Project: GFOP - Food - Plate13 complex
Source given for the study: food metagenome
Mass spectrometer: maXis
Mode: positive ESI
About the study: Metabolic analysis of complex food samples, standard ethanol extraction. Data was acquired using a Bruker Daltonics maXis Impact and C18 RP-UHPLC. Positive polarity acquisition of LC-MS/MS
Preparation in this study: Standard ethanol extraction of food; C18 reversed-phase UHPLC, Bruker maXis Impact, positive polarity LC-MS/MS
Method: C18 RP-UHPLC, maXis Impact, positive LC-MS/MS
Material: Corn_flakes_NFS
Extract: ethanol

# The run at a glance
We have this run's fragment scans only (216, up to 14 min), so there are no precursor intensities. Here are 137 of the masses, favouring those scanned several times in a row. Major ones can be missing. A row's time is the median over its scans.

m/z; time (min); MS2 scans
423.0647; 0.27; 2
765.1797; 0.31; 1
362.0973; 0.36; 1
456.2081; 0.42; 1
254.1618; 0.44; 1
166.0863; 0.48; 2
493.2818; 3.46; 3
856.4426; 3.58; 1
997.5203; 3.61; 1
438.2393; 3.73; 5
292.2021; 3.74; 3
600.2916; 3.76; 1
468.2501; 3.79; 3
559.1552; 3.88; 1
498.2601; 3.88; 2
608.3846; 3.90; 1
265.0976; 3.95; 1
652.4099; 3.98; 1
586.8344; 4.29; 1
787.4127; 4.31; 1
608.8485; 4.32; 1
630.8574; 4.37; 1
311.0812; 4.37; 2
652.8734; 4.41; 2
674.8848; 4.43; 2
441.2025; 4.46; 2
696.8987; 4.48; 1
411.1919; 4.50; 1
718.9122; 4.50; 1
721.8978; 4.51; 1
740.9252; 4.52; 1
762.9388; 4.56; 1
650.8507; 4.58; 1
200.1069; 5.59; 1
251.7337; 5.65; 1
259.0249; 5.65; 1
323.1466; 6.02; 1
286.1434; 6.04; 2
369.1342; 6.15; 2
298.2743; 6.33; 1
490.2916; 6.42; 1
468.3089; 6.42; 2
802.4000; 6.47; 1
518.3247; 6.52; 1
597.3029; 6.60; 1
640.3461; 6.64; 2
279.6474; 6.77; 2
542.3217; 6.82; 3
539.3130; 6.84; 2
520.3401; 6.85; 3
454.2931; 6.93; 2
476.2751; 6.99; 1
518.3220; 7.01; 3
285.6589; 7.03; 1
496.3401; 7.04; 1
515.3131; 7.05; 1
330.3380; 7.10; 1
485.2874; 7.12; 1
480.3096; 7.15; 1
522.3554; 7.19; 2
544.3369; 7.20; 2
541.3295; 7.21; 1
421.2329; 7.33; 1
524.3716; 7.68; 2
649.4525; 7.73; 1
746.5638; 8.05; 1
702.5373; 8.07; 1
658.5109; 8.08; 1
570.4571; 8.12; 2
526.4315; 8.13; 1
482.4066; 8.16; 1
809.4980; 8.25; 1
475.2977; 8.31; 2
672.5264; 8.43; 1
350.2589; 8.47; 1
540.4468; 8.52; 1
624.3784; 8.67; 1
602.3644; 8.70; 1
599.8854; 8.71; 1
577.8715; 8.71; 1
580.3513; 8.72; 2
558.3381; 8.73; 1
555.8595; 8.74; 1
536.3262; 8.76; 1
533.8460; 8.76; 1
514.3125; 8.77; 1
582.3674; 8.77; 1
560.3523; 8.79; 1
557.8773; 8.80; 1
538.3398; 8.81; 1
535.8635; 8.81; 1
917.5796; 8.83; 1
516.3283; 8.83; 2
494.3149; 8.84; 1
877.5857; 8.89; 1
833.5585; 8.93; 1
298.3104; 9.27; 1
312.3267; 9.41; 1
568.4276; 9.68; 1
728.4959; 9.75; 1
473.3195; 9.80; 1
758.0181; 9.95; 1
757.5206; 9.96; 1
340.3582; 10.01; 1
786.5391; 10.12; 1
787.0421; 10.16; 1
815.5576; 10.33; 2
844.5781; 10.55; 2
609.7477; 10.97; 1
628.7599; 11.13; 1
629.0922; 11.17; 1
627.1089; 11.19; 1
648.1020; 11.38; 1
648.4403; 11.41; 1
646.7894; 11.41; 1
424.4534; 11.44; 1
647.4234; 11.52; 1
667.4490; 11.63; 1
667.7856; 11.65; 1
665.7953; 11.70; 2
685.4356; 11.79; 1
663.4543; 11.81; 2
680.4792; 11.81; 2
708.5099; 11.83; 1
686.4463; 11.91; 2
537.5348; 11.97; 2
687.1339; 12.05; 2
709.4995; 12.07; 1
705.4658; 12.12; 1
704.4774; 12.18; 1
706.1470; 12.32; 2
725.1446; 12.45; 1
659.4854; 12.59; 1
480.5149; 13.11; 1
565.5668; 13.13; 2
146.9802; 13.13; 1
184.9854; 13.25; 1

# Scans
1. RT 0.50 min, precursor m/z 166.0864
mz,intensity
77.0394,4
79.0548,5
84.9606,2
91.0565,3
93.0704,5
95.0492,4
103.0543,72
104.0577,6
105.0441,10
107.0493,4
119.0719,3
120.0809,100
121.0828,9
[M+H]+, C9H11NO2, NC(Cc1ccccc1)C(=O)O, Phenylalanine [level 2].
Assigned peaks:
- m/z 79.0548 C6H7+
- m/z 93.0704 C7H9+
- m/z 95.0492 C6H7O+
- m/z 103.0543 C8H7+
- m/z 107.0493 C7H7O+
- m/z 120.0809 C8H10N+ phenylalanine immonium

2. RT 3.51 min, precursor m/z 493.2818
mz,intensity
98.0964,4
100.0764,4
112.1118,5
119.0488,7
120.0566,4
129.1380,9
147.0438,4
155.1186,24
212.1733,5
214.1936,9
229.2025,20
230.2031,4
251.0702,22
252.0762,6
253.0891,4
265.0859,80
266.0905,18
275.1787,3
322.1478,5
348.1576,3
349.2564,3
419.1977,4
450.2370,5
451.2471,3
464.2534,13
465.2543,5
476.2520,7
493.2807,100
Tentatively O=C1C2c3cc(ccc3OC2c2ccc(O)cc2)C2CC(O)=NCCCN1CCCCNCCCN2 or a related isomer (C28H36N4O4, [M+H]+). Confidence 0.51.
Ranked candidates for C28H36N4O4 [M+H]+:
- O=C1C2c3cc(ccc3OC2c2ccc(O)cc2)C2CC(O)=NCCCN1CCCCNCCCN2 35%
- O=C1CC2NCCCNCCCCN(CCCN1)C(=O)C=Cc1ccc(O)c(c1)Oc1ccc2cc1 12%
- O=C1CC2NCCCNCCCCN(CCCN1)C(=O)C1c3c(cccc32)OC1c1ccc(O)cc1 11%
- O=C1CC2NCCCCNCCCN(CCCN1)C(=O)C1c3cc2ccc3OC1c1ccc(O)cc1 6%
- something else 36%
Assigned peaks:
- m/z 98.0964 C6H12N+
- m/z 100.0764 C5H10NO+
- m/z 112.1118 C7H14N+
- m/z 119.0488 C8H7O+
- m/z 120.0566 C6H6N3+
- m/z 129.1380 C7H17N2+
- m/z 147.0438 C9H7O2+
- m/z 155.1186 C8H15N2O+
- m/z 229.2025 C11H25N4O+
- m/z 251.0702 C16H11O3+
- m/z 265.0859 C17H13O3+
- m/z 419.1977 C25H27N2O4+
- m/z 464.2534 C27H34N3O4+
- m/z 493.2807 C28H37N4O4+ precursor

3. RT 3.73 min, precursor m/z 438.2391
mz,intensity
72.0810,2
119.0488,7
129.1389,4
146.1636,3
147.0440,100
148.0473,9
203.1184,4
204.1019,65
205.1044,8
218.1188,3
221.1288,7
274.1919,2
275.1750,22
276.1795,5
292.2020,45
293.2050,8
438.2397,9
Neutral formula C25H31N3O4 ([M+H]+); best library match Dicoumaroyl Spermidine, SMILES O=C(C=Cc1ccc(O)cc1)NCCCCNCCCNC(=O)C=Cc1ccc(O)cc1.
Assigned peaks:
- m/z 72.0810 C4H10N+
- m/z 119.0488 C8H7O+
- m/z 129.1389 C7H17N2+
- m/z 147.0440 C9H7O2+ coumaroyl acylium
- m/z 203.1184 C12H15N2O+
- m/z 204.1019 C12H14NO2+
- m/z 221.1288 C12H17N2O2+
- m/z 274.1919 C16H24N3O+
- m/z 275.1750 C16H23N2O2+
- m/z 292.2020 C16H26N3O2+
- m/z 438.2397 C25H32N3O4+ precursor

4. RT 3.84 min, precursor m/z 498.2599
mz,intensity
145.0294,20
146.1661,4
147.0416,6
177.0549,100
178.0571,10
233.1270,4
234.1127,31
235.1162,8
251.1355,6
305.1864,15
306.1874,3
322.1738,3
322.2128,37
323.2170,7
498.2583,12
Putatively Di-feruloyl-spermidine (C27H35N3O6, [M+H]+): COc1cc(C=CC(=O)NCCCCNCCCNC(=O)C=Cc2ccc(O)c(OC)c2)ccc1O.
Assigned peaks:
- m/z 145.0294 C9H5O2+
- m/z 146.1661 C7H20N3+
- m/z 177.0549 C10H9O3+ feruloyl acylium
- m/z 234.1127 C13H16NO3+
- m/z 305.1864 C17H25N2O3+
- m/z 322.2128 C17H28N3O3+
- m/z 498.2583 C27H36N3O6+ precursor

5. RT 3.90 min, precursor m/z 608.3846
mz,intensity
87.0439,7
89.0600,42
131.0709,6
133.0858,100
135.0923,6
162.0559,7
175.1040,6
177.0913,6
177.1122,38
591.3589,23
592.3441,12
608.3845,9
C26H54O14, seen as [M+NH4]+; assigned to HO-PEG13-OH, OCCOCCOCCOCCOCCOCCOCCOCCOCCOCCOCCOCCOCCO. Confidence 0.92. Likely class: Organooxygen compounds.
Ranked candidates for C26H54O14 [M+NH4]+:
- HO-PEG13-OH, OCCOCCOCCOCCOCCOCCOCCOCCOCCOCCOCCOCCOCCO 92%
- something else 8%
Assigned peaks:
- m/z 87.0439 C4H7O2+
- m/z 89.0600 C4H9O2+
- m/z 131.0709 C6H11O3+
- m/z 133.0858 C6H13O3+
- m/z 162.0559 C9H8NO2+
- m/z 177.0913 C11H13O2+
- m/z 177.1122 C8H17O4+
- m/z 591.3589 C26H55O14+
- m/z 608.3845 C26H58NO14+ precursor

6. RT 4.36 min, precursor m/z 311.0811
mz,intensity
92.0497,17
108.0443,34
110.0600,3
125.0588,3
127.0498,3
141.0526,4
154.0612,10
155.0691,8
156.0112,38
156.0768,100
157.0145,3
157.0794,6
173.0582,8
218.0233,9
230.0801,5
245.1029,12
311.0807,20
[M+H]+ of C12H14N4O4S, probably Sulfadimethoxine, COc1cc(NS(=O)(=O)c2ccc(N)cc2)nc(OC)n1. Confidence 0.79. Likely class: Benzene and substituted derivatives.
Ranked candidates for C12H14N4O4S [M+H]+:
- Sulfadimethoxine, COc1cc(NS(=O)(=O)c2ccc(N)cc2)nc(OC)n1 79%
- sulphamoprine, COc1cc(OC)nc(NS(=O)(=O)c2ccc(N)cc2)n1 9%
- Sulfadoxine, COc1ncnc(NS(=O)(=O)c2ccc(N)cc2)c1OC 5%
- something else 7%
Assigned peaks:
- m/z 92.0497 C6H6N+
- m/z 108.0443 C6H6NO+
- m/z 154.0612 C6H8N3O2+
- m/z 156.0112 C6H6NO2S+
- m/z 156.0768 C6H10N3O2+
- m/z 218.0233 C6H8N3O4S+
- m/z 245.1029 C12H13N4O2+
- m/z 311.0807 C12H15N4O4S+ precursor

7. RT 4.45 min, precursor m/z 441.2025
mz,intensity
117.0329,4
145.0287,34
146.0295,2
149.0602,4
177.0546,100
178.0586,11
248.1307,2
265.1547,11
[M+H]+, C24H28N2O6, COc1cc(C=CC(=O)NCCCCNC(=O)C=Cc2ccc(O)c(OC)c2)ccc1O, Diferuloyl putrescine [level 2]. Class: Benzenoids > Phenols.
Assigned peaks:
- m/z 117.0329 C8H5O+
- m/z 145.0287 C9H5O2+
- m/z 149.0602 C9H9O2+
- m/z 177.0546 C10H9O3+ feruloyl acylium
- m/z 265.1547 C14H21N2O3+

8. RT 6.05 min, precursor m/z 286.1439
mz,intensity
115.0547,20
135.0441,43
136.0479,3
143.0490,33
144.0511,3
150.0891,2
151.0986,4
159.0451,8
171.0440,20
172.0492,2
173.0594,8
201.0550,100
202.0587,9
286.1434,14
Level 2: Piperine | C17H19NO3 | [M+H]+ | C(C=CC(=O)N1CCCCC1)=Cc1ccc2c(c1)OCO2.
Assigned peaks:
- m/z 115.0547 C9H7+
- m/z 135.0441 C8H7O2+
- m/z 143.0490 C10H7O+
- m/z 159.0451 C10H7O2+
- m/z 171.0440 C11H7O2+
- m/z 173.0594 C11H9O2+
- m/z 201.0550 C12H9O3+
- m/z 286.1434 C17H20NO3+ precursor

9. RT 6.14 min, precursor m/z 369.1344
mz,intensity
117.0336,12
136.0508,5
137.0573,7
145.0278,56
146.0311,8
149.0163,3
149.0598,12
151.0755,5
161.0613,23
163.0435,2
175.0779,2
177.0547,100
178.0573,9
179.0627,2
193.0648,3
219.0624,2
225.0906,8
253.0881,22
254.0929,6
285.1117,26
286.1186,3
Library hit: curcumin; C21H20O6; [M+H]+; COc1cc(C=CC(=O)CC(=O)C=Cc2ccc(O)c(OC)c2)ccc1O. The isomer COc1cc(C=CC(=O)C=C(O)C=Cc2ccc(O)c(OC)c2)ccc1O fits about as well.
Assigned peaks:
- m/z 117.0336 C8H5O+
- m/z 145.0278 C9H5O2+
- m/z 149.0598 C9H9O2+
- m/z 151.0755 C9H11O2+
- m/z 177.0547 C10H9O3+
- m/z 225.0906 C15H13O2+
- m/z 285.1117 C17H17O4+

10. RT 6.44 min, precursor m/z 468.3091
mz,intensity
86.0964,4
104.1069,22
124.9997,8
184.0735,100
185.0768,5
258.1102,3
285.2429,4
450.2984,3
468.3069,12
Fragments are those of a lysophosphatidylcholine. Mass fits LPC 14:0, C22H46NO7P, as [M+H]+.
Assigned peaks:
- m/z 104.1069 C5H14NO+
- m/z 124.9997 C2H6O4P+
- m/z 184.0735 C5H15NO4P+
- m/z 285.2429 C17H33O3+
- m/z 468.3069 C22H47NO7P+ precursor

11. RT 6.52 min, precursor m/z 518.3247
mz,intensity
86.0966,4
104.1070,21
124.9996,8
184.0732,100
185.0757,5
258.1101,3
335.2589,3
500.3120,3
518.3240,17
Level 3: LPC 18:3 | C26H48NO7P | [M+H]+.
Assigned peaks:
- m/z 86.0966 C5H12N+
- m/z 104.1070 C5H14NO+
- m/z 124.9996 C2H6O4P+
- m/z 184.0732 C5H15NO4P+
- m/z 518.3240 C26H49NO7P+ precursor

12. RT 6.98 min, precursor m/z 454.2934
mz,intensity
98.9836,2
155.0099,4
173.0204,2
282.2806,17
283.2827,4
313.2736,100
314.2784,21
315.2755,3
lysophosphatidylethanolamine; LPE 16:0; C21H44NO7P; [M+H]+.
Assigned peaks:
- m/z 155.0099 C3H8O5P+
- m/z 313.2736 C19H37O3+

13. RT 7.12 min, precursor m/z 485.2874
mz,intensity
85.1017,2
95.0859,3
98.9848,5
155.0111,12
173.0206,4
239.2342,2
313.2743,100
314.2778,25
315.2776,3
Lipid LPG 16:0 (C22H45O9P, [M+H]+), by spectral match. Branching and the place of the chain on the backbone are not determined.
Assigned peaks:
- m/z 155.0111 C3H8O5P+
- m/z 173.0206 C3H10O6P+
- m/z 313.2743 C19H37O3+

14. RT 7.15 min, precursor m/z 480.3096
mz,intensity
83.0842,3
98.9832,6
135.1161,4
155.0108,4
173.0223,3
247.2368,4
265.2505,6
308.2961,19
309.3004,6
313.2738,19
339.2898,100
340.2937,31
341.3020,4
Lipid: LPE 18:1 (C23H46NO7P, [M+H]+).
Assigned peaks:
- m/z 135.1161 C10H15+
- m/z 313.2738 C19H37O3+
- m/z 339.2898 C21H39O3+

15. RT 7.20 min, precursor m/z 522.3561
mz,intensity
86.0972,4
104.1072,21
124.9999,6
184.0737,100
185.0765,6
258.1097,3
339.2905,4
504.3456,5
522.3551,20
Fragments are those of a lysophosphatidylcholine. Mass fits LPC 18:1, C26H52NO7P, as [M+H]+.
Assigned peaks:
- m/z 104.1072 C5H14NO+
- m/z 124.9999 C2H6O4P+
- m/z 184.0737 C5H15NO4P+
- m/z 339.2905 C21H39O3+
- m/z 504.3456 C26H51NO6P+
- m/z 522.3551 C26H53NO7P+ precursor

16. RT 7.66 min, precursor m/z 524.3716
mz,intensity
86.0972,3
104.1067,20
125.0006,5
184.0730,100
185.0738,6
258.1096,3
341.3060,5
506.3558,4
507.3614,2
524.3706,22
Fragments are those of a lysophosphatidylcholine. Mass fits LPC 18:0, C26H54NO7P, as [M+H]+.
Assigned peaks:
- m/z 104.1067 C5H14NO+
- m/z 125.0006 C2H6O4P+
- m/z 184.0730 C5H15NO4P+
- m/z 341.3060 C21H41O3+
- m/z 524.3706 C26H55NO7P+ precursor

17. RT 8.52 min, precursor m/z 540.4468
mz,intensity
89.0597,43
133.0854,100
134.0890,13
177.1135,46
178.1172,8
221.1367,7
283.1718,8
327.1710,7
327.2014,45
Tentatively CCCCCCCCCCCCCCOCCOCCOCCOCCOCCOCCOCCO or a related isomer (C28H58O8, [M+NH4]+). Confidence 0.58. Likely class: Organooxygen compounds.
Assigned peaks:
- m/z 327.2014 C14H31O8+

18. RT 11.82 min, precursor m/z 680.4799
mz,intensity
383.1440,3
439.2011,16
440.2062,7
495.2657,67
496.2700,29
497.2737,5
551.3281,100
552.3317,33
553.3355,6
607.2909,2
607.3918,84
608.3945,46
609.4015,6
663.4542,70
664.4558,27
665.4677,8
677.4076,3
[M+NH4]+ of C42H63O4P, probably Tris(2,4-di-tert-butylphenyl)phosphate, CC(C)(C)c1ccc(OP(=O)(Oc2ccc(C(C)(C)C)cc2C(C)(C)C)Oc2ccc(C(C)(C)C)cc2C(C)(C)C)c(C(C)(C)C)c1. Confidence 0.80.
Ranked candidates for C42H63O4P [M+NH4]+:
- Tris(2,4-di-tert-butylphenyl)phosphate, CC(C)(C)c1ccc(OP(=O)(Oc2ccc(C(C)(C)C)cc2C(C)(C)C)Oc2ccc(C(C)(C)C)cc2C(C)(C)C)c(C(C)(C)C)c1 80%
- something else 20%
Assigned peaks:
- m/z 495.2657 C30H40O4P+
- m/z 551.3281 C34H48O4P+
- m/z 607.3918 C38H56O4P+
- m/z 663.4542 C42H64O4P+

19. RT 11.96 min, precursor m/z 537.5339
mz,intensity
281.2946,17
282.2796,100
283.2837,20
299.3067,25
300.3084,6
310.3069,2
Tentatively N-[2-(hexadecanoylamino)ethyl]hexadecanamide, CCCCCCCCCCCCCCCC(=O)NCCNC(=O)CCCCCCCCCCCCCCC or a related isomer (C34H68N2O2, [M+H]+). Confidence 0.68. Likely class: Fatty Acyls.
Assigned peaks:
- m/z 281.2946 C18H37N2+
- m/z 282.2796 C18H36NO+
- m/z 299.3067 C18H39N2O+

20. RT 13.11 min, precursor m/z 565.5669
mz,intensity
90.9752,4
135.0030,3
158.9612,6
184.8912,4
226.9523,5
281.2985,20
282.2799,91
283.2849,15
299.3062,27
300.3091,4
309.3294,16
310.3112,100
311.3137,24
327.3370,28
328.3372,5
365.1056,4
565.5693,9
Likely N-[2-(hexadecanoylamino)ethyl]octadecanamide, CCCCCCCCCCCCCCCCCC(=O)NCCNC(=O)CCCCCCCCCCCCCCC or a close isomer (C36H72N2O2, [M+H]+). This scan alone may not settle the call. Confidence 0.71.
Assigned peaks:
- m/z 282.2799 C18H36NO+
- m/z 299.3062 C18H39N2O+
- m/z 310.3112 C20H40NO+
- m/z 327.3370 C20H43N2O+
- m/z 565.5693 C36H73N2O2+ precursor

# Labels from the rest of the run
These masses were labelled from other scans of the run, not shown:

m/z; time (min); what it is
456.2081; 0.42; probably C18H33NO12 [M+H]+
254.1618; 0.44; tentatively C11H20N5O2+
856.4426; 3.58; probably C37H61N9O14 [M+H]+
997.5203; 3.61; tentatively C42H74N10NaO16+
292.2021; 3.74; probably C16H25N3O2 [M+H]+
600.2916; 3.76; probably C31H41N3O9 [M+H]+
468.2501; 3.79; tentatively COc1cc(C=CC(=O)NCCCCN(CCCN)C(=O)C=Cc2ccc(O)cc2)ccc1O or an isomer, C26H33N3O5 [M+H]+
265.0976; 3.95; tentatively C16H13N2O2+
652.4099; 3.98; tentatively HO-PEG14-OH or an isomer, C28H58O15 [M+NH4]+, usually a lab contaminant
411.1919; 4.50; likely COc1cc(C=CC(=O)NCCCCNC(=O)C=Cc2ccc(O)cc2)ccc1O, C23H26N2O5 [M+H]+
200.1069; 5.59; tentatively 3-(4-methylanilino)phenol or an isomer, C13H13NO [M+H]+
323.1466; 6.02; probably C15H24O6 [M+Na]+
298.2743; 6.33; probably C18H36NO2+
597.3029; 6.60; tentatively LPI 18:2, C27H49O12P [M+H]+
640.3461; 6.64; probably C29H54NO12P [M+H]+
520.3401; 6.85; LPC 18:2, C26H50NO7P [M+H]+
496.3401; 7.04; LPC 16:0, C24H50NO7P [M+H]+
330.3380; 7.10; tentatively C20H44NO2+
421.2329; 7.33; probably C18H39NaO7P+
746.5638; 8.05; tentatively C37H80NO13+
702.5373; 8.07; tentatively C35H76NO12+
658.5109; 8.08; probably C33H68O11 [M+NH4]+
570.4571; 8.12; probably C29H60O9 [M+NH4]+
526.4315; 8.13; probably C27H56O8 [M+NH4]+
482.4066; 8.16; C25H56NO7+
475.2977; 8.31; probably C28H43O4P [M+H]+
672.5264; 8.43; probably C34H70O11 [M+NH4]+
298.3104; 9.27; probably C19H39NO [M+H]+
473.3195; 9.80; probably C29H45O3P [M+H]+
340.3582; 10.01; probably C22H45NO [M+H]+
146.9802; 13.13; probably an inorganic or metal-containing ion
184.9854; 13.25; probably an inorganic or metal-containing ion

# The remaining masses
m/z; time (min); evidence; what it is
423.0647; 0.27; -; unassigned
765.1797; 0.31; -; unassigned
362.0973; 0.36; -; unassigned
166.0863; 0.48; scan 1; putatively Phenylalanine, C9H11NO2 [M+H]+
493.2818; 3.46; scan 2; tentatively O=C1C2c3cc(ccc3OC2c2ccc(O)cc2)C2CC(O)=NCCCN1CCCCNCCCN2 or an isomer, C28H36N4O4 [M+H]+
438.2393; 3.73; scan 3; putatively Dicoumaroyl Spermidine, C25H31N3O4 [M+H]+
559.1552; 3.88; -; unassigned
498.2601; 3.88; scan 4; putatively Di-feruloyl-spermidine, C27H35N3O6 [M+H]+
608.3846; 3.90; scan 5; HO-PEG13-OH, C26H54O14 [M+NH4]+, usually a lab contaminant
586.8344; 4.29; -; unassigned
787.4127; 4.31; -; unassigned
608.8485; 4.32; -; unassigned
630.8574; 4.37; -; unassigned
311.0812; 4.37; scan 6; likely Sulfadimethoxine, C12H14N4O4S [M+H]+, often an added standard
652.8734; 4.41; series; likely a PEG-type polymer or detergent, one of a series 44.026 Da apart in neutral mass
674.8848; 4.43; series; likely a PEG-type polymer or detergent, one of a series 44.026 Da apart in neutral mass
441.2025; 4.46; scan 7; putatively Diferuloyl putrescine, C24H28N2O6 [M+H]+
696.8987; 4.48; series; likely a PEG-type polymer or detergent, one of a series 44.026 Da apart in neutral mass
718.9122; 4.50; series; likely a PEG-type polymer or detergent, one of a series 44.026 Da apart in neutral mass
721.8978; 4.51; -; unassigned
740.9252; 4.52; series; likely a PEG-type polymer or detergent, one of a series 44.026 Da apart in neutral mass
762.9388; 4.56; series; likely a PEG-type polymer or detergent, one of a series 44.026 Da apart in neutral mass
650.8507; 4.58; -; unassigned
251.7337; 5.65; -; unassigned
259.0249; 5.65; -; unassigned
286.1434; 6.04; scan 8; putatively Piperine, C17H19NO3 [M+H]+
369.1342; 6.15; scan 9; putatively curcumin or an isomer, C21H20O6 [M+H]+
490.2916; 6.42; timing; probably [M+Na]+ of the molecule that gives 468.3089 (LPC 14:0)
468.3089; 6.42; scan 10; LPC 14:0, C22H46NO7P [M+H]+
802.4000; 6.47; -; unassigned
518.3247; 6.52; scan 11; LPC 18:3, C26H48NO7P [M+H]+
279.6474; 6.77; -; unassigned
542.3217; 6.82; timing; probably [M+Na]+ of the molecule that gives 520.3401 (LPC 18:2)
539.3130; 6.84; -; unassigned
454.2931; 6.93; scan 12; LPE 16:0, C21H44NO7P [M+H]+
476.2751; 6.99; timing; probably [M+Na]+ of the molecule that gives 454.2931 (LPE 16:0)
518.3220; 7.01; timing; probably [M+Na]+ of the molecule that gives 496.3401 (LPC 16:0)
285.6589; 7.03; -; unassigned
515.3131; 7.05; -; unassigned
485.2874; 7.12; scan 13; putatively LPG 16:0, C22H45O9P [M+H]+
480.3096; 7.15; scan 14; LPE 18:1, C23H46NO7P [M+H]+
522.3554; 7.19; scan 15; LPC 18:1, C26H52NO7P [M+H]+
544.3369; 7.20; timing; probably [M+Na]+ of the molecule that gives 522.3554 (LPC 18:1)
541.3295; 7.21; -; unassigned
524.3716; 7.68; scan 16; LPC 18:0, C26H54NO7P [M+H]+
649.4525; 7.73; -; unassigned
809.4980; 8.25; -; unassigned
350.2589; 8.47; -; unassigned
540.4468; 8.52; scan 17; tentatively CCCCCCCCCCCCCCOCCOCCOCCOCCOCCOCCOCCO or an isomer, C28H58O8 [M+NH4]+, usually a lab contaminant
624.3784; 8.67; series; likely a PEG-type polymer or detergent, one of a series 44.026 Da apart in neutral mass
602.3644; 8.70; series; likely a PEG-type polymer or detergent, one of a series 44.026 Da apart in neutral mass
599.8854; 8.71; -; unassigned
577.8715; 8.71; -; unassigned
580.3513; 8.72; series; likely a PEG-type polymer or detergent, one of a series 44.026 Da apart in neutral mass
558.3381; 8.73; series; likely a PEG-type polymer or detergent, one of a series 44.026 Da apart in neutral mass
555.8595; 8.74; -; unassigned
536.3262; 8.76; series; likely a PEG-type polymer or detergent, one of a series 44.026 Da apart in neutral mass
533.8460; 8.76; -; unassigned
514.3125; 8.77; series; likely a PEG-type polymer or detergent, one of a series 44.026 Da apart in neutral mass
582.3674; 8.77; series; likely a PEG-type polymer or detergent, one of a series 44.026 Da apart in neutral mass
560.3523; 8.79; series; likely a PEG-type polymer or detergent, one of a series 44.026 Da apart in neutral mass
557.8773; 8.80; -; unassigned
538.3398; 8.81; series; likely a PEG-type polymer or detergent, one of a series 44.026 Da apart in neutral mass
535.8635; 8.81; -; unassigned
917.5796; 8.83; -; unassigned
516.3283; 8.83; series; likely a PEG-type polymer or detergent, one of a series 44.026 Da apart in neutral mass
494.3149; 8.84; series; likely a PEG-type polymer or detergent, one of a series 44.026 Da apart in neutral mass
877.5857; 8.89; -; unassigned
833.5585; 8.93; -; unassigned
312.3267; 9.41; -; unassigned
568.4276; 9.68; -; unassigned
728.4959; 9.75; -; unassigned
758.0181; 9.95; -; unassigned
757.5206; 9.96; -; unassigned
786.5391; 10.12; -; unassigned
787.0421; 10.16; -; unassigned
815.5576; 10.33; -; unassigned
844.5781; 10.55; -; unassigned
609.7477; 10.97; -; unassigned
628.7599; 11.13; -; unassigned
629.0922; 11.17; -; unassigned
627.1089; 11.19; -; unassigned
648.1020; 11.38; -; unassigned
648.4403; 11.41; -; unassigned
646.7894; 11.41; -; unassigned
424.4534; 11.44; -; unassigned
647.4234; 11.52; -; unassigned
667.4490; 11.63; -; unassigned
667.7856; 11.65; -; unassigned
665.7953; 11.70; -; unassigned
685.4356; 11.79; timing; probably [M+Na]+ of the molecule that gives 680.4792 (likely Tris(2,4-di-tert-butylphenyl)phosphate), usually a lab contaminant
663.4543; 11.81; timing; probably [M+H]+ of the molecule that gives 680.4792 (likely Tris(2,4-di-tert-butylphenyl)phosphate), usually a lab contaminant
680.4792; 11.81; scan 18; likely Tris(2,4-di-tert-butylphenyl)phosphate, C42H63O4P [M+NH4]+, usually a lab contaminant
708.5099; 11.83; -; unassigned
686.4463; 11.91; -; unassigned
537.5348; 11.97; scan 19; tentatively N-[2-(hexadecanoylamino)ethyl]hexadecanamide or an isomer, C34H68N2O2 [M+H]+, usually a lab contaminant
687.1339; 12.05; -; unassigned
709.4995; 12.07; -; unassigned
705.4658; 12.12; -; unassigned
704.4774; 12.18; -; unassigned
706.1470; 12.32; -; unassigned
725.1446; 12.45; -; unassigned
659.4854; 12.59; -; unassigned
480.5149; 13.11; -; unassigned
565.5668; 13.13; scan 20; likely N-[2-(hexadecanoylamino)ethyl]octadecanamide or an isomer, C36H72N2O2 [M+H]+, usually a lab contaminant

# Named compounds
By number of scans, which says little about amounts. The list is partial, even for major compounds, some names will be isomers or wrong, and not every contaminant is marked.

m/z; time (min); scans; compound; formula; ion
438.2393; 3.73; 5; putatively Dicoumaroyl Spermidine; C25H31N3O4; [M+H]+
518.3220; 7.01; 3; LPC 16:0; C24H50NO7P; probably [M+Na]+
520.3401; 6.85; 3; LPC 18:2; C26H50NO7P; [M+H]+
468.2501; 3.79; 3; tentatively COc1cc(C=CC(=O)NCCCCN(CCCN)C(=O)C=Cc2ccc(O)cc2)ccc1O or an isomer; C26H33N3O5; [M+H]+
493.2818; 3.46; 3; tentatively O=C1C2c3cc(ccc3OC2c2ccc(O)cc2)C2CC(O)=NCCCN1CCCCNCCCN2 or an isomer; C28H36N4O4; [M+H]+
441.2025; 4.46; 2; putatively Diferuloyl putrescine; C24H28N2O6; [M+H]+
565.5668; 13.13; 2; likely N-[2-(hexadecanoylamino)ethyl]octadecanamide or an isomer, usually a lab contaminant; C36H72N2O2; [M+H]+
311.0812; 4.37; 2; likely Sulfadimethoxine, often an added standard; C12H14N4O4S; [M+H]+
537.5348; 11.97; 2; tentatively N-[2-(hexadecanoylamino)ethyl]hexadecanamide or an isomer, usually a lab contaminant; C34H68N2O2; [M+H]+
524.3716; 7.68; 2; LPC 18:0; C26H54NO7P; [M+H]+
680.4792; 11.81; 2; likely Tris(2,4-di-tert-butylphenyl)phosphate, usually a lab contaminant; C42H63O4P; [M+NH4]+
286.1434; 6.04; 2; putatively Piperine; C17H19NO3; [M+H]+
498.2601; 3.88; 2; putatively Di-feruloyl-spermidine; C27H35N3O6; [M+H]+
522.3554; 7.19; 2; LPC 18:1; C26H52NO7P; [M+H]+
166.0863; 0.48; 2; putatively Phenylalanine; C9H11NO2; [M+H]+
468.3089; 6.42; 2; LPC 14:0; C22H46NO7P; [M+H]+
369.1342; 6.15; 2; putatively curcumin or an isomer; C21H20O6; [M+H]+
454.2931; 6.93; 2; LPE 16:0; C21H44NO7P; [M+H]+
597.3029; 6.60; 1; tentatively LPI 18:2; C27H49O12P; [M+H]+
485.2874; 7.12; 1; putatively LPG 16:0; C22H45O9P; [M+H]+
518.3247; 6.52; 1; LPC 18:3; C26H48NO7P; [M+H]+
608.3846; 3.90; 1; HO-PEG13-OH, usually a lab contaminant; C26H54O14; [M+NH4]+
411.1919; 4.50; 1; likely COc1cc(C=CC(=O)NCCCCNC(=O)C=Cc2ccc(O)cc2)ccc1O; C23H26N2O5; [M+H]+
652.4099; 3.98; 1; tentatively HO-PEG14-OH or an isomer, usually a lab contaminant; C28H58O15; [M+NH4]+
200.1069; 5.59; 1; tentatively 3-(4-methylanilino)phenol or an isomer; C13H13NO; [M+H]+
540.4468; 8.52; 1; tentatively CCCCCCCCCCCCCCOCCOCCOCCOCCOCCOCCOCCO or an isomer, usually a lab contaminant; C28H58O8; [M+NH4]+
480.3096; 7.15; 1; LPE 18:1; C23H46NO7P; [M+H]+